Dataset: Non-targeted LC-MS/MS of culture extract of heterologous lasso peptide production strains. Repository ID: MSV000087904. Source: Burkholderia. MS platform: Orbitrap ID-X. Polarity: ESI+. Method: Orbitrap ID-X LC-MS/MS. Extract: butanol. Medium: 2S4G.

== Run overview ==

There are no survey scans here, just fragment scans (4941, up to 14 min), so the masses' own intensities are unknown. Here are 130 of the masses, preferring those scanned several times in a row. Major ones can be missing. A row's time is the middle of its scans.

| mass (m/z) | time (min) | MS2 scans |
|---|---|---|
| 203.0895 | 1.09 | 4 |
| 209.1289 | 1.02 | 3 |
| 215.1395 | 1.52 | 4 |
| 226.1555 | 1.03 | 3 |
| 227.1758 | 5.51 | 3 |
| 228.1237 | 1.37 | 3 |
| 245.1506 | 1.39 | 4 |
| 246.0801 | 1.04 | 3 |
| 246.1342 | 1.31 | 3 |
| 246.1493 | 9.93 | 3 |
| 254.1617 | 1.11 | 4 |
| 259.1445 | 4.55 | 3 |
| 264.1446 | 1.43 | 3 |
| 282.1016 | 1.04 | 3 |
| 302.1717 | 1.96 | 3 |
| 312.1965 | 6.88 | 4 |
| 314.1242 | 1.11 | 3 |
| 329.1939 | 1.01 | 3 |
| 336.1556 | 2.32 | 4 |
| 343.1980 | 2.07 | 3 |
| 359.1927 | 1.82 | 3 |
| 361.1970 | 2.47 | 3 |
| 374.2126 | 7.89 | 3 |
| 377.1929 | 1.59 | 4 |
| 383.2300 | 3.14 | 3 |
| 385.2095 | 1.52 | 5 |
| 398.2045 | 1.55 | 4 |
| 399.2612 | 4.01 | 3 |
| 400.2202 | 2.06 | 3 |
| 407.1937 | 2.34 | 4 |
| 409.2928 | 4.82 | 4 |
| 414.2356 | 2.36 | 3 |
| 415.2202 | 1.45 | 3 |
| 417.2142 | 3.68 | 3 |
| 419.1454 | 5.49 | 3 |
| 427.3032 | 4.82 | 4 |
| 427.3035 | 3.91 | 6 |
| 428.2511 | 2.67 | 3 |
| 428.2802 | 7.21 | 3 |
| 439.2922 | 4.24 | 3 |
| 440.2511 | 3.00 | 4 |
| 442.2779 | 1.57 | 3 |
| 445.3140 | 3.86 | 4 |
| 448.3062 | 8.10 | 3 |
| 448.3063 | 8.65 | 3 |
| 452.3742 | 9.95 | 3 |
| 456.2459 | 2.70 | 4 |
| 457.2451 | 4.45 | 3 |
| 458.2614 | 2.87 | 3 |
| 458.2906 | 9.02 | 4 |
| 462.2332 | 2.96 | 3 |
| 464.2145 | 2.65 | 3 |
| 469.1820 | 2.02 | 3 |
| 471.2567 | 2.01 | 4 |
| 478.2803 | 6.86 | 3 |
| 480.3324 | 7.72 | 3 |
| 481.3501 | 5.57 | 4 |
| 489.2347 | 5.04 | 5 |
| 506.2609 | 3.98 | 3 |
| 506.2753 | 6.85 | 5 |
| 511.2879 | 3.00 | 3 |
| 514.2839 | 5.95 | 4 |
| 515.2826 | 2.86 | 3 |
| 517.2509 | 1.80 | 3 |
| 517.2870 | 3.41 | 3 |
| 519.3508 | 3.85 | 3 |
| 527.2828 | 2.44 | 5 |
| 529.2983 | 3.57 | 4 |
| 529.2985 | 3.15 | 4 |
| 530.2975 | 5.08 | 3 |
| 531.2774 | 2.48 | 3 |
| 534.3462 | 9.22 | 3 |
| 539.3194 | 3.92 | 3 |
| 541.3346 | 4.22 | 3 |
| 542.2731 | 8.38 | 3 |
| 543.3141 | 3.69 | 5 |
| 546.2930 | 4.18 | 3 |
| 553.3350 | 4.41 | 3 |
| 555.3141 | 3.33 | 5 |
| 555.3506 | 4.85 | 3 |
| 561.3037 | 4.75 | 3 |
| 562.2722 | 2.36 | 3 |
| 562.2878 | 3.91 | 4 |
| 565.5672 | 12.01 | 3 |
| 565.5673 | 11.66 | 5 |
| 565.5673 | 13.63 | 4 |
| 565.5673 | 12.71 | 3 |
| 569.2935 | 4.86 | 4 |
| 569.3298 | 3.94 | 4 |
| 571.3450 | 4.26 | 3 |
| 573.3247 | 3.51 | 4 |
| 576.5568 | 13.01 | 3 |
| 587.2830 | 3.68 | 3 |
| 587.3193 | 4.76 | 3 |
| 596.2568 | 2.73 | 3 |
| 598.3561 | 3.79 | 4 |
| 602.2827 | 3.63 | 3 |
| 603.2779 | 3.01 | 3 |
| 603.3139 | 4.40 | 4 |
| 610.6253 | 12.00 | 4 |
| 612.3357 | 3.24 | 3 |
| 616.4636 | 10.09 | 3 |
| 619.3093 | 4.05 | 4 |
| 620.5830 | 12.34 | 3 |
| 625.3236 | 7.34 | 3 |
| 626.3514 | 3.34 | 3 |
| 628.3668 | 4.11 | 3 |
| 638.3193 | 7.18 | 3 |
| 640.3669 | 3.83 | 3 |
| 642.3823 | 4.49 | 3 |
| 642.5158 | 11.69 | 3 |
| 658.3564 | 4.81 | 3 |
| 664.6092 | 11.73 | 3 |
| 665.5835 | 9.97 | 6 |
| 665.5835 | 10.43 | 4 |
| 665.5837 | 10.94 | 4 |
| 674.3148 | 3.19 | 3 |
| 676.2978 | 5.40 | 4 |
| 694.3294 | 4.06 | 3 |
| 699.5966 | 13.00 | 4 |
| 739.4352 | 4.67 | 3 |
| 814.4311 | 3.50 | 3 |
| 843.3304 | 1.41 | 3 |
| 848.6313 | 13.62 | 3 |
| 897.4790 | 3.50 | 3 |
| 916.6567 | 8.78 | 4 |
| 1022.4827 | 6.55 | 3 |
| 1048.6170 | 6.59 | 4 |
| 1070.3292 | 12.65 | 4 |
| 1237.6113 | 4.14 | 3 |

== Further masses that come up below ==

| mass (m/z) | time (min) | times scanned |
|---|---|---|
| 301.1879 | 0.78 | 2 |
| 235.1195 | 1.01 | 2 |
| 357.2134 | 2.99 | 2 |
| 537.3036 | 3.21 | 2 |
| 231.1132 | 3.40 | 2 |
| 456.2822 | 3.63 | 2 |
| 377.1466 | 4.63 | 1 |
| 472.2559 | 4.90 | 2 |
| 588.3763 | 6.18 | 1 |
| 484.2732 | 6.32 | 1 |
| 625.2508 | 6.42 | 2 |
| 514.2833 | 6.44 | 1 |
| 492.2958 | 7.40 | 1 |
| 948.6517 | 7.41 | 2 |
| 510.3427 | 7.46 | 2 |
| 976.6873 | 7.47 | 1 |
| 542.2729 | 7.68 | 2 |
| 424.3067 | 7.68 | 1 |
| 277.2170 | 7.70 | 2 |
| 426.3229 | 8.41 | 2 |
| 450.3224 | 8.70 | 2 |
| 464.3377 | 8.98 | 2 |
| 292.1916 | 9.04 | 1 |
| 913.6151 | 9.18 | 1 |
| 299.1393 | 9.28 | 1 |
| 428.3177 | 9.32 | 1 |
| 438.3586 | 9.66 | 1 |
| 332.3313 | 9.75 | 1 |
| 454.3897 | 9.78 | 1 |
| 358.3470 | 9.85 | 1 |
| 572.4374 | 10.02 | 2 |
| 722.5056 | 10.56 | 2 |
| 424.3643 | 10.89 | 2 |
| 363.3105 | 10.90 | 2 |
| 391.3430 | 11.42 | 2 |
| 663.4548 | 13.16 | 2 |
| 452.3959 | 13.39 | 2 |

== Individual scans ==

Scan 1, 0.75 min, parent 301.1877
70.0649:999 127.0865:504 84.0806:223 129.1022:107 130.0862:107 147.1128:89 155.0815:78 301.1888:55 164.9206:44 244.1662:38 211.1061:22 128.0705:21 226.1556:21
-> [M+H]+ of C13H24N4O4; a weak lead is glycylprolyllysine, NCCCCC(NC(=O)C1CCCN1C(=O)CN)C(=O)O or something close to it. Likely class: Polypeptides.
Annotated peaks: 301.1888 C13H25N4O4+ precursor | 155.0815 C7H11N2O2+ (loss of C6H14N2O2) | 147.1128 C6H15N2O2+ (loss of C7H10N2O2) | 130.0862 C6H12NO2+ (loss of C7H13N3O2) | 129.1022 C6H13N2O+ (loss of C7H12N2O3) | 127.0865 C6H11N2O+ (loss of C7H14N2O3) | 84.0806 C5H10N+ | 70.0649 C4H8N+

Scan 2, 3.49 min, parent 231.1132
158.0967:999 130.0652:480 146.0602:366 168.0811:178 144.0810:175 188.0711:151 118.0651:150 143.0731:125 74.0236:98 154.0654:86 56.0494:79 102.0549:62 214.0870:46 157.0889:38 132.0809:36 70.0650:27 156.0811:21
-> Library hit: Tetrahydroharman-3-carboxylic acid; C13H14N2O2; [M+H]+; CC1NC(C(=O)O)Cc2c1[nH]c1ccccc21. (Alkaloids and derivatives > Harmala alkaloids).
Annotated peaks: 214.0870 C13H12NO2+ (loss of NH3) | 188.0711 C11H10NO2+ (loss of C2H5N) | 168.0811 C12H10N+ (loss of CH5NO2) | 158.0967 C11H12N+ (loss of C2H3NO2) | 156.0811 C11H10N+ (loss of C2H5NO2) | 154.0654 C11H8N+ (loss of C2H7NO2) | 146.0602 C9H8NO+ (loss of C4H7NO) | 144.0810 C10H10N+ (loss of C3H5NO2) | 143.0731 C10H9N+• | 132.0809 C9H10N+ (loss of C4H5NO2) | 130.0652 C9H8N+ indolylmethyl (quinolinium) | 118.0651 C8H8N+ (loss of C5H7NO2) | 102.0549 C4H8NO2+ (loss of C9H7N) | 74.0236 C2H4NO2+ (loss of C11H11N) | 56.0494 C3H6N+ (loss of C10H9NO2)

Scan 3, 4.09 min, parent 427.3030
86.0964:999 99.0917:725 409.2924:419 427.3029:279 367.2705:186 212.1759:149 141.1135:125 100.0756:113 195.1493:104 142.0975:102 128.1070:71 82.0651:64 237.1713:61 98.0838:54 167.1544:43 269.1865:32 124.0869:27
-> Putatively leupeptin (C20H38N6O4, [M+H]+): CC(=O)NC(CC(C)C)C(=O)NC(CC(C)C)C(=O)NC(C=O)CCCN=C(N)N Stereochemistry is not determined. Belongs to Organic acids and derivatives > Carboxylic acids and derivatives.
Annotated peaks: 427.3029 C20H39N6O4+ precursor | 409.2924 C20H37N6O3+ (loss of H2O) | 367.2705 C19H35N4O3+ (loss of CH4N2O) | 269.1865 C14H25N2O3+ (loss of C6H14N4O) | 237.1713 C12H21N4O+ (loss of C8H18N2O3) | 212.1759 C11H22N3O+ | 195.1493 C11H19N2O+ | 167.1544 C10H19N2+ | 142.0975 C6H12N3O+ | 141.1135 C6H13N4+ | 128.1070 C7H14NO+ | 100.0756 C5H10NO+ | 99.0917 C5H11N2+ | 86.0964 C5H12N+ | 82.0651 C5H8N+

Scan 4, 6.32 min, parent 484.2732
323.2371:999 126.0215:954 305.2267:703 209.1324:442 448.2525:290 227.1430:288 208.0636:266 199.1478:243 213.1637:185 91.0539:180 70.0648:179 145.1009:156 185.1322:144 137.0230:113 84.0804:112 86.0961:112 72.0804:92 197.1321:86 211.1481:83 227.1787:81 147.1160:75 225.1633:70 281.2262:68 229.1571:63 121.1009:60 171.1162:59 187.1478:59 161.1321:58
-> Likely CC(CC(=O)NCCS(=O)(=O)O)C1CCC2C3C(O)CC4CC(O)CCC4(C)C3CC(O)C12C or a close isomer (C25H43NO7S, [M+H-H2O]+). Likely class: Steroids and steroid derivatives.
Annotated peaks: 448.2525 C25H38NO4S+ (loss of 2 H2O) | 323.2371 C23H31O+ | 305.2267 C23H29+ | 281.2262 C21H29+ | 227.1787 C17H23+ | 227.1430 C16H19O+ | 225.1633 C17H21+ | 213.1637 C16H21+ | 211.1481 C16H19+ | 209.1324 C16H17+ | 208.0636 C7H14NO4S+ | 199.1478 C15H19+ | 197.1321 C15H17+ | 187.1478 C14H19+ | 185.1322 C14H17+ | 171.1162 C13H15+ | 161.1321 C12H17+ | 147.1160 C11H15+ | 145.1009 C11H13+ | 137.0230 C7H5O3+ | 126.0215 C2H8NO3S+ | 121.1009 C9H13+ | 91.0539 C7H7+ | 86.0961 C5H12N+ | 84.0804 C5H10N+ | 72.0804 C4H10N+ | 70.0648 C4H8N+

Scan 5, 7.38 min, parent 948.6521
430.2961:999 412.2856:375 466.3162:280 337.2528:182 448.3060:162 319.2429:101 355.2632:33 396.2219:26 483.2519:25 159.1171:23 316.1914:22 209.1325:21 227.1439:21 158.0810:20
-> [2M+NH4]+ of C26H43NO6; best candidate, uncertain: glycocholic acid, CC(CCC(=O)NCC(=O)O)C1CCC2C3C(O)CC4CC(O)CCC4(C)C3CC(O)C12C. Likely class: Steroids and steroid derivatives. Another ion of the same compound would help confirm this.
Annotated peaks: 466.3162 C26H44NO6+ | 448.3060 C26H42NO5+ | 430.2961 C26H40NO4+ | 412.2856 C26H38NO3+ | 337.2528 C24H33O+ | 319.2429 C24H31+

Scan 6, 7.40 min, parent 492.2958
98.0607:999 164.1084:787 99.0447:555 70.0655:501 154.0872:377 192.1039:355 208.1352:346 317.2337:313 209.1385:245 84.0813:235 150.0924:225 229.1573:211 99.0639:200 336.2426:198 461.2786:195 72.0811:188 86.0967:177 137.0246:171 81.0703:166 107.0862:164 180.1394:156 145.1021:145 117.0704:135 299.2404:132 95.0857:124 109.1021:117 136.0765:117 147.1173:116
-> [M+H]+ of C27H41NO7; a weak lead is CC(=O)OC(C)C=CC(=O)NC1CC(C)C(CC=C(C)C=CC2OC(C)CC3(CO3)C2O)OC1C or something close to it.
Annotated peaks: 461.2786 C26H39NO6+• | 317.2337 C17H33O5+ (loss of C10H9NO2) | 209.1385 C9H21O5+ | 154.0872 C8H12NO2+ | 150.0924 C9H12NO+ | 147.1173 C11H15+ | 145.1021 C11H13+ | 136.0765 C8H10NO+ | 117.0704 C9H9+ | 109.1021 C8H13+ | 107.0862 C8H11+ | 99.0447 C5H7O2+ | 98.0607 C5H8NO+ | 95.0857 C7H11+ | 86.0967 C5H12N+ | 84.0813 C5H10N+ | 81.0703 C6H9+ | 72.0811 C4H10N+ | 70.0655 C4H8N+

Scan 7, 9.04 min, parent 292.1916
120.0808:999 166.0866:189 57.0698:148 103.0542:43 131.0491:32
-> [M+H]+ of Phe-C8:0 (C17H25NO3); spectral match. CCCCCCCC(=O)NC(Cc1ccccc1)C(=O)O.
Annotated peaks: 166.0866 C9H12NO2+ (piece *NC(Cc1ccccc1)C(=O)O) | 131.0491 C9H7O+ (loss of C8H19NO2) | 120.0808 C8H10N+ phenylalanine immonium | 103.0542 C8H7+ (loss of C9H19NO3) | 57.0698 C4H9+ (piece *CCCC)

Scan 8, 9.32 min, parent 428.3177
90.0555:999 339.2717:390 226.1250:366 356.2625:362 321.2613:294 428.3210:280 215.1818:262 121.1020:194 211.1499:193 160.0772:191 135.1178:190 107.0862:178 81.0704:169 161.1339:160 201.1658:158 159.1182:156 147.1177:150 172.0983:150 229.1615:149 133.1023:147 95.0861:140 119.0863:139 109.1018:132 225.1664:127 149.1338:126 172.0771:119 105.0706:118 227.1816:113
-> [M+H-2H2O]+ of Ala-DCA (C27H45NO5); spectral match. CC(NC(=O)CCC(C)C1CCC2C3CCC4CC(O)CCC4(C)C3CC(O)C12C)C(=O)O Alternative with the same formula: Ala-HDCA (CC(NC(=O)CCC(C)C1CCC2C3CC(O)C4CC(O)CCC4(C)C3CCC12C)C(=O)O).
Annotated peaks: 428.3210 C27H42NO3+ precursor | 147.1177 C11H15+ | 135.1178 C10H15+ | 133.1023 C10H13+ | 121.1020 C9H13+ | 119.0863 C9H11+ | 109.1018 C8H13+ | 107.0862 C8H11+ | 105.0706 C8H9+ | 95.0861 C7H11+ | 90.0555 C3H8NO2+ | 81.0704 C6H9+

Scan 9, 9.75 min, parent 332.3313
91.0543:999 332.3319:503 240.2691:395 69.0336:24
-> [M]+ of C23H42N; a weak lead is Benzyl-dimethyl-tetradecylammonium, CCCCCCCCCCCCCC[N+](C)(C)Cc1ccccc1 or something close to it. Likely class: Benzene and substituted derivatives.
Annotated peaks: 332.3319 C23H42N+ precursor | 240.2691 C16H34N+ (loss of C7H8) | 91.0543 C7H7+

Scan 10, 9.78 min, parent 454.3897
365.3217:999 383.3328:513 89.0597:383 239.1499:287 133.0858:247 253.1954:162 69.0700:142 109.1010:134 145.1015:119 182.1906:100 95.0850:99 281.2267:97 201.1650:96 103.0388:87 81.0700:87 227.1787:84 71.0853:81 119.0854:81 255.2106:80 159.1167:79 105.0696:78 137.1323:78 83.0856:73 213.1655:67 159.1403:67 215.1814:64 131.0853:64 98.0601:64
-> [M+NH4]+ of C27H48O4; a weak lead is 5beta-cholestane-3alpha,7alpha,12alpha,26-tetrol, CC(CO)CCCC(C)C1CCC2C3C(O)CC4CC(O)CCC4(C)C3CC(O)C12C or something close to it. Likely class: Steroids and steroid derivatives.
Annotated peaks: 365.3217 C27H41+ | 227.1787 C17H23+ | 182.1906 C12H24N+ | 159.1167 C12H15+ | 145.1015 C11H13+ | 137.1323 C10H17+ | 131.0853 C10H11+ | 119.0854 C9H11+ | 109.1010 C8H13+ | 105.0696 C8H9+ | 103.0388 C4H7O3+ | 95.0850 C7H11+ | 83.0856 C6H11+ | 81.0700 C6H9+ | 71.0853 C5H11+ | 69.0700 C5H9+
Candidates for C27H48O4 [M+NH4]+, with the chance of each: 5beta-cholestane-3alpha,7alpha,12alpha,26-tetrol, CC(CO)CCCC(C)C1CCC2C3C(O)CC4CC(O)CCC4(C)C3CC(O)C12C 0.19 | Cholestane-3,7,12,25-tetrol, CC(CCCC(C)(C)O)C1CCC2C3C(O)CC4CC(O)CCC4(C)C3CC(O)C12C 0.09 | CC(C)CCC(O)C(C)C1CCC2C3C(O)CC4CC(O)CCC4(C)C3CC(O)C12C 0.09 | 5beta-Cholestane-3alpha,7alpha,12alpha,23-tetrol, CC(C)CC(O)CC(C)C1CCC2C3C(O)CC4CC(O)CCC4(C)C3CC(O)C12C 0.04 | something else 0.59

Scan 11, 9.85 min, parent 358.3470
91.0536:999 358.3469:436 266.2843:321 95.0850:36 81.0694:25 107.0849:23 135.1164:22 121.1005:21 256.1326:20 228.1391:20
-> [M]+ of C25H44N; a weak lead is benzyl-[(E)-hexadec-9-enyl]-dimethylazanium, CCCCCCC=CCCCCCCCC[N+](C)(C)Cc1ccccc1 or something close to it.
Annotated peaks: 358.3469 C25H44N+ precursor | 266.2843 C18H36N+ (loss of C7H8) | 91.0536 C7H7+

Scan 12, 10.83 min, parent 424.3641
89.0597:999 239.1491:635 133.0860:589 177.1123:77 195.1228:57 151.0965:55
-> Likely Laureth-5, CCCCCCCCCCCCOCCOCCOCCOCCOCCO or a close isomer (C22H46O6, [M+NH4]+). Likely class: Organooxygen compounds.
Annotated peaks: 239.1491 C10H23O6+ (loss of C12H27N) | 195.1228 C8H19O5+ | 151.0965 C6H15O4+
Candidates for C22H46O6 [M+NH4]+, with the chance of each: Laureth-5, CCCCCCCCCCCCOCCOCCOCCOCCOCCO 0.27 | CCCCCCCCCCC(C)OCCOCCOCCOCCOCCO 0.17 | CCCCCCCCCC(CC)OCCOCCOCCOCCOCCO 0.09 | CCCCCCCC(CCCC)OCCOCCOCCOCCOCCO 0.04 | something else 0.43

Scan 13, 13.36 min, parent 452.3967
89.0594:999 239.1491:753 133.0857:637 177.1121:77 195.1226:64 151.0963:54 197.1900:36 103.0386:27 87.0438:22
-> Likely CCCCCCCCCCCCCCOCCOCCOCCOCCOCCO or a close isomer (C24H50O6, [M+NH4]+). Likely class: Organooxygen compounds.
Annotated peaks: 239.1491 C10H23O6+ | 195.1226 C8H19O5+ | 151.0963 C6H15O4+

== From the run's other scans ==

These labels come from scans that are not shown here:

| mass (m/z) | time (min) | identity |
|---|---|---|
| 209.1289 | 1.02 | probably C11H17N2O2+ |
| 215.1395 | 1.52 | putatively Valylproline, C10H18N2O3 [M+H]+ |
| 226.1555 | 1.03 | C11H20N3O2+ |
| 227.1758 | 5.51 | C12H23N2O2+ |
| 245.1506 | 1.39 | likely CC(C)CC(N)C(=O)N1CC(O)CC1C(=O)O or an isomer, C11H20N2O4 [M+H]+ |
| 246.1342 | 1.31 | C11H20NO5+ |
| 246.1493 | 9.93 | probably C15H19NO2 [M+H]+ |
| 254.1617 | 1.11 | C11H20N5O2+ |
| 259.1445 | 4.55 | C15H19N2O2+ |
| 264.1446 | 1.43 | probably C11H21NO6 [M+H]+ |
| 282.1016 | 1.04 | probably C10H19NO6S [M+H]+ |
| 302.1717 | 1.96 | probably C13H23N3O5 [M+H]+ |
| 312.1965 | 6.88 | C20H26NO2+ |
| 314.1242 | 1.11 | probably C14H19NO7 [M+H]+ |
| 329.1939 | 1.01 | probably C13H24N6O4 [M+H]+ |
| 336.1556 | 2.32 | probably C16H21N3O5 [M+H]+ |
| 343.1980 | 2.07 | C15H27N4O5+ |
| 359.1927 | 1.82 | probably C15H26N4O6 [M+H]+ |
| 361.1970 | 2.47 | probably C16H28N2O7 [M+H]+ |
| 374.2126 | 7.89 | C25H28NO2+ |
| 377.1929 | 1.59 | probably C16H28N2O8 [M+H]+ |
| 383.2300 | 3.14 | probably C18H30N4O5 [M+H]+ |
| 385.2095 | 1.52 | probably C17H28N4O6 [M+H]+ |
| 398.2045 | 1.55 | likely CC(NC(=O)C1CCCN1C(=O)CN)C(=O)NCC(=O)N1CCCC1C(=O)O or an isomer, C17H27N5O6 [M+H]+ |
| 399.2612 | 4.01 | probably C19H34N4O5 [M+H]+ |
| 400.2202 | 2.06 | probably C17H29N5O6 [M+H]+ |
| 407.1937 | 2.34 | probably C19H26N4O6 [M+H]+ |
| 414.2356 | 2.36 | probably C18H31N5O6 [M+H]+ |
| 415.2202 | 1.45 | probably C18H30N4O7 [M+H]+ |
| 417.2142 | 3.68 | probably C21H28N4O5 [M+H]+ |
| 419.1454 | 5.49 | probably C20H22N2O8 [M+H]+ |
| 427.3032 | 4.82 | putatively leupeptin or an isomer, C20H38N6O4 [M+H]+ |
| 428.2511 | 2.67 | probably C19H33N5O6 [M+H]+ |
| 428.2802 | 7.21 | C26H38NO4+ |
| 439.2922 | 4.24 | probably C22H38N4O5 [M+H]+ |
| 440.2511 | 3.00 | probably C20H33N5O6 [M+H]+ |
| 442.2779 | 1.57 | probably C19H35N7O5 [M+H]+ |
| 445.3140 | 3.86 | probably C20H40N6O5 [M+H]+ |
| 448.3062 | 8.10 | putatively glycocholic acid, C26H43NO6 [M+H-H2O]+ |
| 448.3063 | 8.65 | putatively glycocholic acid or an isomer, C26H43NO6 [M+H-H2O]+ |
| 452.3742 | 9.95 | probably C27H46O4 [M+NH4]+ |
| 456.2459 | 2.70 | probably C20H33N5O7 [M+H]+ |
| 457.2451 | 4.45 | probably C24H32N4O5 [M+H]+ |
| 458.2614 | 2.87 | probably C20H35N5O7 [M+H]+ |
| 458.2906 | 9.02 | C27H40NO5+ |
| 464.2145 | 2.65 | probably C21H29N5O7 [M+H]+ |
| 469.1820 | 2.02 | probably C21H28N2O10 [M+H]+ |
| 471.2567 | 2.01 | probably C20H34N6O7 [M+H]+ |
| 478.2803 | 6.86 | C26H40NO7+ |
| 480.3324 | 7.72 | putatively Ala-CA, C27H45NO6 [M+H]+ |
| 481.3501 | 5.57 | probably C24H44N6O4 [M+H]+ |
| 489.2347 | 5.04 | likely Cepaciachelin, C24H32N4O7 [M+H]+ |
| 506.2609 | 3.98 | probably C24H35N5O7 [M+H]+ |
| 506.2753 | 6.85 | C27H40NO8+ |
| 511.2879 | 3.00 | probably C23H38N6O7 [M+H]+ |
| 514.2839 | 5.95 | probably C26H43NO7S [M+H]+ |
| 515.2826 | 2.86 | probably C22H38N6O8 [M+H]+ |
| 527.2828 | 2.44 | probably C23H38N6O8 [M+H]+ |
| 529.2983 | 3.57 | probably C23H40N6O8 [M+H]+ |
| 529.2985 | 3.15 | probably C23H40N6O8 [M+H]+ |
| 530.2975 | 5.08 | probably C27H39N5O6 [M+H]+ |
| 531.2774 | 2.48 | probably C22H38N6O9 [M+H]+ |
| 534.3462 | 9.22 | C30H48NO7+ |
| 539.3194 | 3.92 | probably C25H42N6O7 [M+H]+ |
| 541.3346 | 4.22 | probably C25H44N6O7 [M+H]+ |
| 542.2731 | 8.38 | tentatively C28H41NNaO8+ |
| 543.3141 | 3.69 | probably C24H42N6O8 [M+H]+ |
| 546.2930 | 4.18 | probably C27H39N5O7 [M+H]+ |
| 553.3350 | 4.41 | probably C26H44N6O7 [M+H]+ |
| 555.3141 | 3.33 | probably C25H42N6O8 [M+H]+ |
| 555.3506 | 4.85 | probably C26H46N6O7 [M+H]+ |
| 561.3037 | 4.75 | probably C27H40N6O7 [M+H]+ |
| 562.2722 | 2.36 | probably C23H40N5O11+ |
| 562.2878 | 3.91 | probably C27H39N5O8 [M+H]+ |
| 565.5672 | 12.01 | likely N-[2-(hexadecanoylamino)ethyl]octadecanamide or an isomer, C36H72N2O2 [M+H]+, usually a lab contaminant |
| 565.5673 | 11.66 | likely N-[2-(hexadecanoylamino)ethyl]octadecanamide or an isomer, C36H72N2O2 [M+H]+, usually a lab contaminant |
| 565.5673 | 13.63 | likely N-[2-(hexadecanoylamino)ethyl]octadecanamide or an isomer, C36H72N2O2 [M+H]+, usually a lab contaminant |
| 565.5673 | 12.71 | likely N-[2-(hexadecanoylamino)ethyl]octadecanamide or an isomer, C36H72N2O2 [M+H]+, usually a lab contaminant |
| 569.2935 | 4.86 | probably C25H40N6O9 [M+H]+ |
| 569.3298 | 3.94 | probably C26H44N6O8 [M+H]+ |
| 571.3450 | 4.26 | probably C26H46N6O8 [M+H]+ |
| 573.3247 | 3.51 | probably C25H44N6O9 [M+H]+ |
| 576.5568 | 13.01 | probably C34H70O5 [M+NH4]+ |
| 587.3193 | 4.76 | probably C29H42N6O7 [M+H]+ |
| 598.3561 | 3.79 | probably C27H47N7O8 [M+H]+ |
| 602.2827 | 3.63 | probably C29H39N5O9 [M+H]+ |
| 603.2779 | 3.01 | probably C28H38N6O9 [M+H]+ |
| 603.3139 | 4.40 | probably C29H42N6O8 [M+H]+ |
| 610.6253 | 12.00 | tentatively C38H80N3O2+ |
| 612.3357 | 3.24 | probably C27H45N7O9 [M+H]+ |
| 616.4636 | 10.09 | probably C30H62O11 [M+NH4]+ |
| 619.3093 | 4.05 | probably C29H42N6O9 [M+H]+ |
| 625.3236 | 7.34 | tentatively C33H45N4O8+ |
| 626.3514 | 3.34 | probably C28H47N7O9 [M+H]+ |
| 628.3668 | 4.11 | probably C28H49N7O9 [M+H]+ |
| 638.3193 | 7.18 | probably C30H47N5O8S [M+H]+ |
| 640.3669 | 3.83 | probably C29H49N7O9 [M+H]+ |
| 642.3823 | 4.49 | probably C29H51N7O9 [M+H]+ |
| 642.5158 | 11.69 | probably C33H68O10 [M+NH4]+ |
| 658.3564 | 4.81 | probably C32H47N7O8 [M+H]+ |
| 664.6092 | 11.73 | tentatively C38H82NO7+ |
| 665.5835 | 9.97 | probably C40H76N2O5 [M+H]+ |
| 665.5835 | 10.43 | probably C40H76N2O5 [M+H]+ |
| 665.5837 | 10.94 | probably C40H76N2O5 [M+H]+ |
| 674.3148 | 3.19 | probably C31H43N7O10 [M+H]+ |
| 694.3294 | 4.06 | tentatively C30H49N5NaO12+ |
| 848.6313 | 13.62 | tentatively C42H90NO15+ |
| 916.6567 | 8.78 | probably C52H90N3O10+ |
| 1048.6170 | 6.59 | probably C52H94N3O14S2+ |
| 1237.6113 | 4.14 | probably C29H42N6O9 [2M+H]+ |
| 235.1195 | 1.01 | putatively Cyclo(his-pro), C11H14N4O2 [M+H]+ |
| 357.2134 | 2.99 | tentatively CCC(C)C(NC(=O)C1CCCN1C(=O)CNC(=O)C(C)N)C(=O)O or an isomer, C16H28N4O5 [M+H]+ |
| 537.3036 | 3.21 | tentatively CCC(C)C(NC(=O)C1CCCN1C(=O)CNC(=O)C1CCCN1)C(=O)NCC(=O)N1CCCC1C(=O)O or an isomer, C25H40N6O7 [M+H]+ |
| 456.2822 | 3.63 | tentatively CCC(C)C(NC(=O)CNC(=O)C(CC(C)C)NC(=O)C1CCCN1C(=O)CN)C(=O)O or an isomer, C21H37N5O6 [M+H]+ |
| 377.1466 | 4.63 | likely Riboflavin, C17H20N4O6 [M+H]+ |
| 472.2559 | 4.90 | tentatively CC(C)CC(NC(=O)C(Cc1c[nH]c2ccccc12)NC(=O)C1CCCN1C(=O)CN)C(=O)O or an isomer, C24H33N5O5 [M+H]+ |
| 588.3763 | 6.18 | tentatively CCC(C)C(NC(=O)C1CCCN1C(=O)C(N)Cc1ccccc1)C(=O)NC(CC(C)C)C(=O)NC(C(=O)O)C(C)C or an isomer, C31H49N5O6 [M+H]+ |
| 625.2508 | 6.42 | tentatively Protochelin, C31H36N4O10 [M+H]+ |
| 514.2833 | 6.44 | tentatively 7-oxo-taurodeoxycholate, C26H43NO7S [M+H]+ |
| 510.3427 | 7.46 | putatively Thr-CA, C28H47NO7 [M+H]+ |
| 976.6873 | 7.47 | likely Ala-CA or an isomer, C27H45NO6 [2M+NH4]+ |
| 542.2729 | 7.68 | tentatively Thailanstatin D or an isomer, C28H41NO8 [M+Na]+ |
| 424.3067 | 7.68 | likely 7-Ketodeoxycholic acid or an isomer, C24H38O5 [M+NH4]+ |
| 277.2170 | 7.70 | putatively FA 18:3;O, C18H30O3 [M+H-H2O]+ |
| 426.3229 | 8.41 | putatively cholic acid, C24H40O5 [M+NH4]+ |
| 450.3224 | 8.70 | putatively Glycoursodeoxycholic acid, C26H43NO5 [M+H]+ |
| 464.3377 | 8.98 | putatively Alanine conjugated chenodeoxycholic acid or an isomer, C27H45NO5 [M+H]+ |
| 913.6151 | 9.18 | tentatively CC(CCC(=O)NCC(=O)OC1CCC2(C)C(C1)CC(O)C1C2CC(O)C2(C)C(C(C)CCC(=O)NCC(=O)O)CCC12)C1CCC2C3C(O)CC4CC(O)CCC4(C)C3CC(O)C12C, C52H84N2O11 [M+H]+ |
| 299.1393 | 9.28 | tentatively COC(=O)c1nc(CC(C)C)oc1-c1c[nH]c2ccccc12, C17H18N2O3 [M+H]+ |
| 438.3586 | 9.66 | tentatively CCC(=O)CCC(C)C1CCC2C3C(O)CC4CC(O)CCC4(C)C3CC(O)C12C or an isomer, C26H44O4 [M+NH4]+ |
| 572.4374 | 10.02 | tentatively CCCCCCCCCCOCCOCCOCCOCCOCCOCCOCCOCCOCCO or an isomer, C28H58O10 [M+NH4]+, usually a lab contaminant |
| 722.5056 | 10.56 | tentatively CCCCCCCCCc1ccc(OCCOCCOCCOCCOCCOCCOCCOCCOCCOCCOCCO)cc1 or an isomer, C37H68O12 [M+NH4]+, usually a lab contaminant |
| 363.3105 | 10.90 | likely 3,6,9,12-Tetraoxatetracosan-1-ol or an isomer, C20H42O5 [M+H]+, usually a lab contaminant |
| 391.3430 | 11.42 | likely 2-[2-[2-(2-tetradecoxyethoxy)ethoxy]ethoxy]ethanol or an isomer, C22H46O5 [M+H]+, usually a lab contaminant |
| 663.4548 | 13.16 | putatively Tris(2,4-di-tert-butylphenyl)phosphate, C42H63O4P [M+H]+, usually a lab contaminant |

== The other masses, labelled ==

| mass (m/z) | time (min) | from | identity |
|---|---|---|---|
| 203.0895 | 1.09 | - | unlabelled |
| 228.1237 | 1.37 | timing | probably [M+H-2H2O]+ of the molecule that gives 264.1446 (C11H21NO6) |
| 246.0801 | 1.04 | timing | probably [M+H-2H2O]+ of the molecule that gives 282.1016 (C10H19NO6S) |
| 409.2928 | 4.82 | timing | probably [M+H-H2O]+ of the molecule that gives 427.3032 (putatively leupeptin or an isomer) |
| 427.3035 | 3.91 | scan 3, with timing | putatively leupeptin or an isomer, C20H38N6O4 [M+H]+, though it may just be [M+H-H2O]+ of the molecule that gives 445.3140 (C20H40N6O5) |
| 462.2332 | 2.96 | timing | probably [M+Na]+ of the molecule that gives 440.2511 (C20H33N5O6) |
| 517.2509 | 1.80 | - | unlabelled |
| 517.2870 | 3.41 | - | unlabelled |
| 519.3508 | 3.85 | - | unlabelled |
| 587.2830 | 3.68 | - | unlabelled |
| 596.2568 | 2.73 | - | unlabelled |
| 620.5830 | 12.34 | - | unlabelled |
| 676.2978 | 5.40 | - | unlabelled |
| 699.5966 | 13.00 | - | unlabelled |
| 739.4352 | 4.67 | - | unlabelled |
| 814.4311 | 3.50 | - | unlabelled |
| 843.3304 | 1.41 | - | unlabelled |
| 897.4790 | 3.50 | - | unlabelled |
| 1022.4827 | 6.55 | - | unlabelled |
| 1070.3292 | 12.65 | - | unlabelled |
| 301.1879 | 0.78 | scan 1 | tentatively glycylprolyllysine or an isomer, C13H24N4O4 [M+H]+ |
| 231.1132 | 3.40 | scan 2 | putatively Tetrahydroharman-3-carboxylic acid, C13H14N2O2 [M+H]+ |
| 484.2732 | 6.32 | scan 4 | likely CC(CC(=O)NCCS(=O)(=O)O)C1CCC2C3C(O)CC4CC(O)CCC4(C)C3CC(O)C12C or an isomer, C25H43NO7S [M+H-H2O]+ |
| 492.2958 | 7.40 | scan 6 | tentatively CC(=O)OC(C)C=CC(=O)NC1CC(C)C(CC=C(C)C=CC2OC(C)CC3(CO3)C2O)OC1C or an isomer, C27H41NO7 [M+H]+ |
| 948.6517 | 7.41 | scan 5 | tentatively glycocholic acid, C26H43NO6 [2M+NH4]+ |
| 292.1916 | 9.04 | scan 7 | putatively Phe-C8:0, C17H25NO3 [M+H]+ |
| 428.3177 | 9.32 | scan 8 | putatively Ala-DCA or an isomer, C27H45NO5 [M+H-2H2O]+ |
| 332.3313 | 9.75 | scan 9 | tentatively Benzyl-dimethyl-tetradecylammonium or an isomer, C23H42N [M]+, usually a lab contaminant |
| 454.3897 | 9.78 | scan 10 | tentatively 5beta-cholestane-3alpha,7alpha,12alpha,26-tetrol or an isomer, C27H48O4 [M+NH4]+ |
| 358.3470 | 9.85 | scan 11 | tentatively benzyl-[(E)-hexadec-9-enyl]-dimethylazanium or an isomer, C25H44N [M]+, usually a lab contaminant |
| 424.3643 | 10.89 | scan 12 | likely Laureth-5 or an isomer, C22H46O6 [M+NH4]+, usually a lab contaminant |
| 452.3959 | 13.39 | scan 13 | likely CCCCCCCCCCCCCCOCCOCCOCCOCCOCCO or an isomer, C24H50O6 [M+NH4]+, usually a lab contaminant |

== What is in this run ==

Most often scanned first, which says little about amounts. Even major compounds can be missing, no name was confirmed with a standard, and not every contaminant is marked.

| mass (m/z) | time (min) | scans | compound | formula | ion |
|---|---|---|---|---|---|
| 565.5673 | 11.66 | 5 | likely N-[2-(hexadecanoylamino)ethyl]octadecanamide or an isomer, usually a lab contaminant | C36H72N2O2 | [M+H]+ |
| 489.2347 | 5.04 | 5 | likely Cepaciachelin | C24H32N4O7 | [M+H]+ |
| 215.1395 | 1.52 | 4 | putatively Valylproline | C10H18N2O3 | [M+H]+ |
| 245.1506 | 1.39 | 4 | likely CC(C)CC(N)C(=O)N1CC(O)CC1C(=O)O or an isomer | C11H20N2O4 | [M+H]+ |
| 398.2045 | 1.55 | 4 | likely CC(NC(=O)C1CCCN1C(=O)CN)C(=O)NCC(=O)N1CCCC1C(=O)O or an isomer | C17H27N5O6 | [M+H]+ |
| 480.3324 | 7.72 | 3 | putatively Ala-CA | C27H45NO6 | [M+H]+ |
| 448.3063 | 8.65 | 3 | putatively glycocholic acid or an isomer | C26H43NO6 | [M+H-H2O]+ |
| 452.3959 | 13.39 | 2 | likely CCCCCCCCCCCCCCOCCOCCOCCOCCOCCO or an isomer, usually a lab contaminant | C24H50O6 | [M+NH4]+ |
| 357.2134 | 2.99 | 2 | tentatively CCC(C)C(NC(=O)C1CCCN1C(=O)CNC(=O)C(C)N)C(=O)O or an isomer | C16H28N4O5 | [M+H]+ |
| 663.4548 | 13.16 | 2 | putatively Tris(2,4-di-tert-butylphenyl)phosphate, usually a lab contaminant | C42H63O4P | [M+H]+ |
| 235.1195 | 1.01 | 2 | putatively Cyclo(his-pro) | C11H14N4O2 | [M+H]+ |
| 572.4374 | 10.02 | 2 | tentatively CCCCCCCCCCOCCOCCOCCOCCOCCOCCOCCOCCOCCO or an isomer, usually a lab contaminant | C28H58O10 | [M+NH4]+ |
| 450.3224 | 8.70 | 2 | putatively Glycoursodeoxycholic acid | C26H43NO5 | [M+H]+ |
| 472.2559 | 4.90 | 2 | tentatively CC(C)CC(NC(=O)C(Cc1c[nH]c2ccccc12)NC(=O)C1CCCN1C(=O)CN)C(=O)O or an isomer | C24H33N5O5 | [M+H]+ |
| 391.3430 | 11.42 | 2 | likely 2-[2-[2-(2-tetradecoxyethoxy)ethoxy]ethoxy]ethanol or an isomer, usually a lab contaminant | C22H46O5 | [M+H]+ |
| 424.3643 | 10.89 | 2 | likely Laureth-5 or an isomer, usually a lab contaminant | C22H46O6 | [M+NH4]+ |
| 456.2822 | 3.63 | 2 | tentatively CCC(C)C(NC(=O)CNC(=O)C(CC(C)C)NC(=O)C1CCCN1C(=O)CN)C(=O)O or an isomer | C21H37N5O6 | [M+H]+ |
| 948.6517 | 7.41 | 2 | tentatively glycocholic acid | C26H43NO6 | [2M+NH4]+ |
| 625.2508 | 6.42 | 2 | tentatively Protochelin | C31H36N4O10 | [M+H]+ |
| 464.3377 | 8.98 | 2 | putatively Alanine conjugated chenodeoxycholic acid or an isomer | C27H45NO5 | [M+H]+ |
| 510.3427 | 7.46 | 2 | putatively Thr-CA | C28H47NO7 | [M+H]+ |
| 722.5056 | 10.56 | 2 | tentatively CCCCCCCCCc1ccc(OCCOCCOCCOCCOCCOCCOCCOCCOCCOCCOCCO)cc1 or an isomer, usually a lab contaminant | C37H68O12 | [M+NH4]+ |
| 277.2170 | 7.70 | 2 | putatively FA 18:3;O | C18H30O3 | [M+H-H2O]+ |
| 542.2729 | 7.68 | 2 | tentatively Thailanstatin D or an isomer | C28H41NO8 | [M+Na]+ |
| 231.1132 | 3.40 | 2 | putatively Tetrahydroharman-3-carboxylic acid | C13H14N2O2 | [M+H]+ |
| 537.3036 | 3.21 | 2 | tentatively CCC(C)C(NC(=O)C1CCCN1C(=O)CNC(=O)C1CCCN1)C(=O)NCC(=O)N1CCCC1C(=O)O or an isomer | C25H40N6O7 | [M+H]+ |
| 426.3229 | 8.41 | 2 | putatively cholic acid | C24H40O5 | [M+NH4]+ |
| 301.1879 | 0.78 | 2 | tentatively glycylprolyllysine or an isomer | C13H24N4O4 | [M+H]+ |
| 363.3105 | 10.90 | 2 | likely 3,6,9,12-Tetraoxatetracosan-1-ol or an isomer, usually a lab contaminant | C20H42O5 | [M+H]+ |
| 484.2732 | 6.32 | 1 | likely CC(CC(=O)NCCS(=O)(=O)O)C1CCC2C3C(O)CC4CC(O)CCC4(C)C3CC(O)C12C or an isomer | C25H43NO7S | [M+H-H2O]+ |
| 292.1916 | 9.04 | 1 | putatively Phe-C8:0 | C17H25NO3 | [M+H]+ |
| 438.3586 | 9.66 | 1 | tentatively CCC(=O)CCC(C)C1CCC2C3C(O)CC4CC(O)CCC4(C)C3CC(O)C12C or an isomer | C26H44O4 | [M+NH4]+ |
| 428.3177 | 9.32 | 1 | putatively Ala-DCA or an isomer | C27H45NO5 | [M+H-2H2O]+ |
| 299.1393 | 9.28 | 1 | tentatively COC(=O)c1nc(CC(C)C)oc1-c1c[nH]c2ccccc12 | C17H18N2O3 | [M+H]+ |
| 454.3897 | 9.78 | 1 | tentatively 5beta-cholestane-3alpha,7alpha,12alpha,26-tetrol or an isomer | C27H48O4 | [M+NH4]+ |
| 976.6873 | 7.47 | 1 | likely Ala-CA or an isomer | C27H45NO6 | [2M+NH4]+ |
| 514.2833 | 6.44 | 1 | tentatively 7-oxo-taurodeoxycholate | C26H43NO7S | [M+H]+ |
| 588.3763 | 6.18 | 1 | tentatively CCC(C)C(NC(=O)C1CCCN1C(=O)C(N)Cc1ccccc1)C(=O)NC(CC(C)C)C(=O)NC(C(=O)O)C(C)C or an isomer | C31H49N5O6 | [M+H]+ |
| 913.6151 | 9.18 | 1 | tentatively CC(CCC(=O)NCC(=O)OC1CCC2(C)C(C1)CC(O)C1C2CC(O)C2(C)C(C(C)CCC(=O)NCC(=O)O)CCC12)C1CCC2C3C(O)CC4CC(O)CCC4(C)C3CC(O)C12C | C52H84N2O11 | [M+H]+ |
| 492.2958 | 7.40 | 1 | tentatively CC(=O)OC(C)C=CC(=O)NC1CC(C)C(CC=C(C)C=CC2OC(C)CC3(CO3)C2O)OC1C or an isomer | C27H41NO7 | [M+H]+ |
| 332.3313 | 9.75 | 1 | tentatively Benzyl-dimethyl-tetradecylammonium or an isomer, usually a lab contaminant | C23H42N | [M]+ |
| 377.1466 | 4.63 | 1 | likely Riboflavin | C17H20N4O6 | [M+H]+ |
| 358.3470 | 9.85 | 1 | tentatively benzyl-[(E)-hexadec-9-enyl]-dimethylazanium or an isomer, usually a lab contaminant | C25H44N | [M]+ |
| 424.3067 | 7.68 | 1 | likely 7-Ketodeoxycholic acid or an isomer | C24H38O5 | [M+NH4]+ |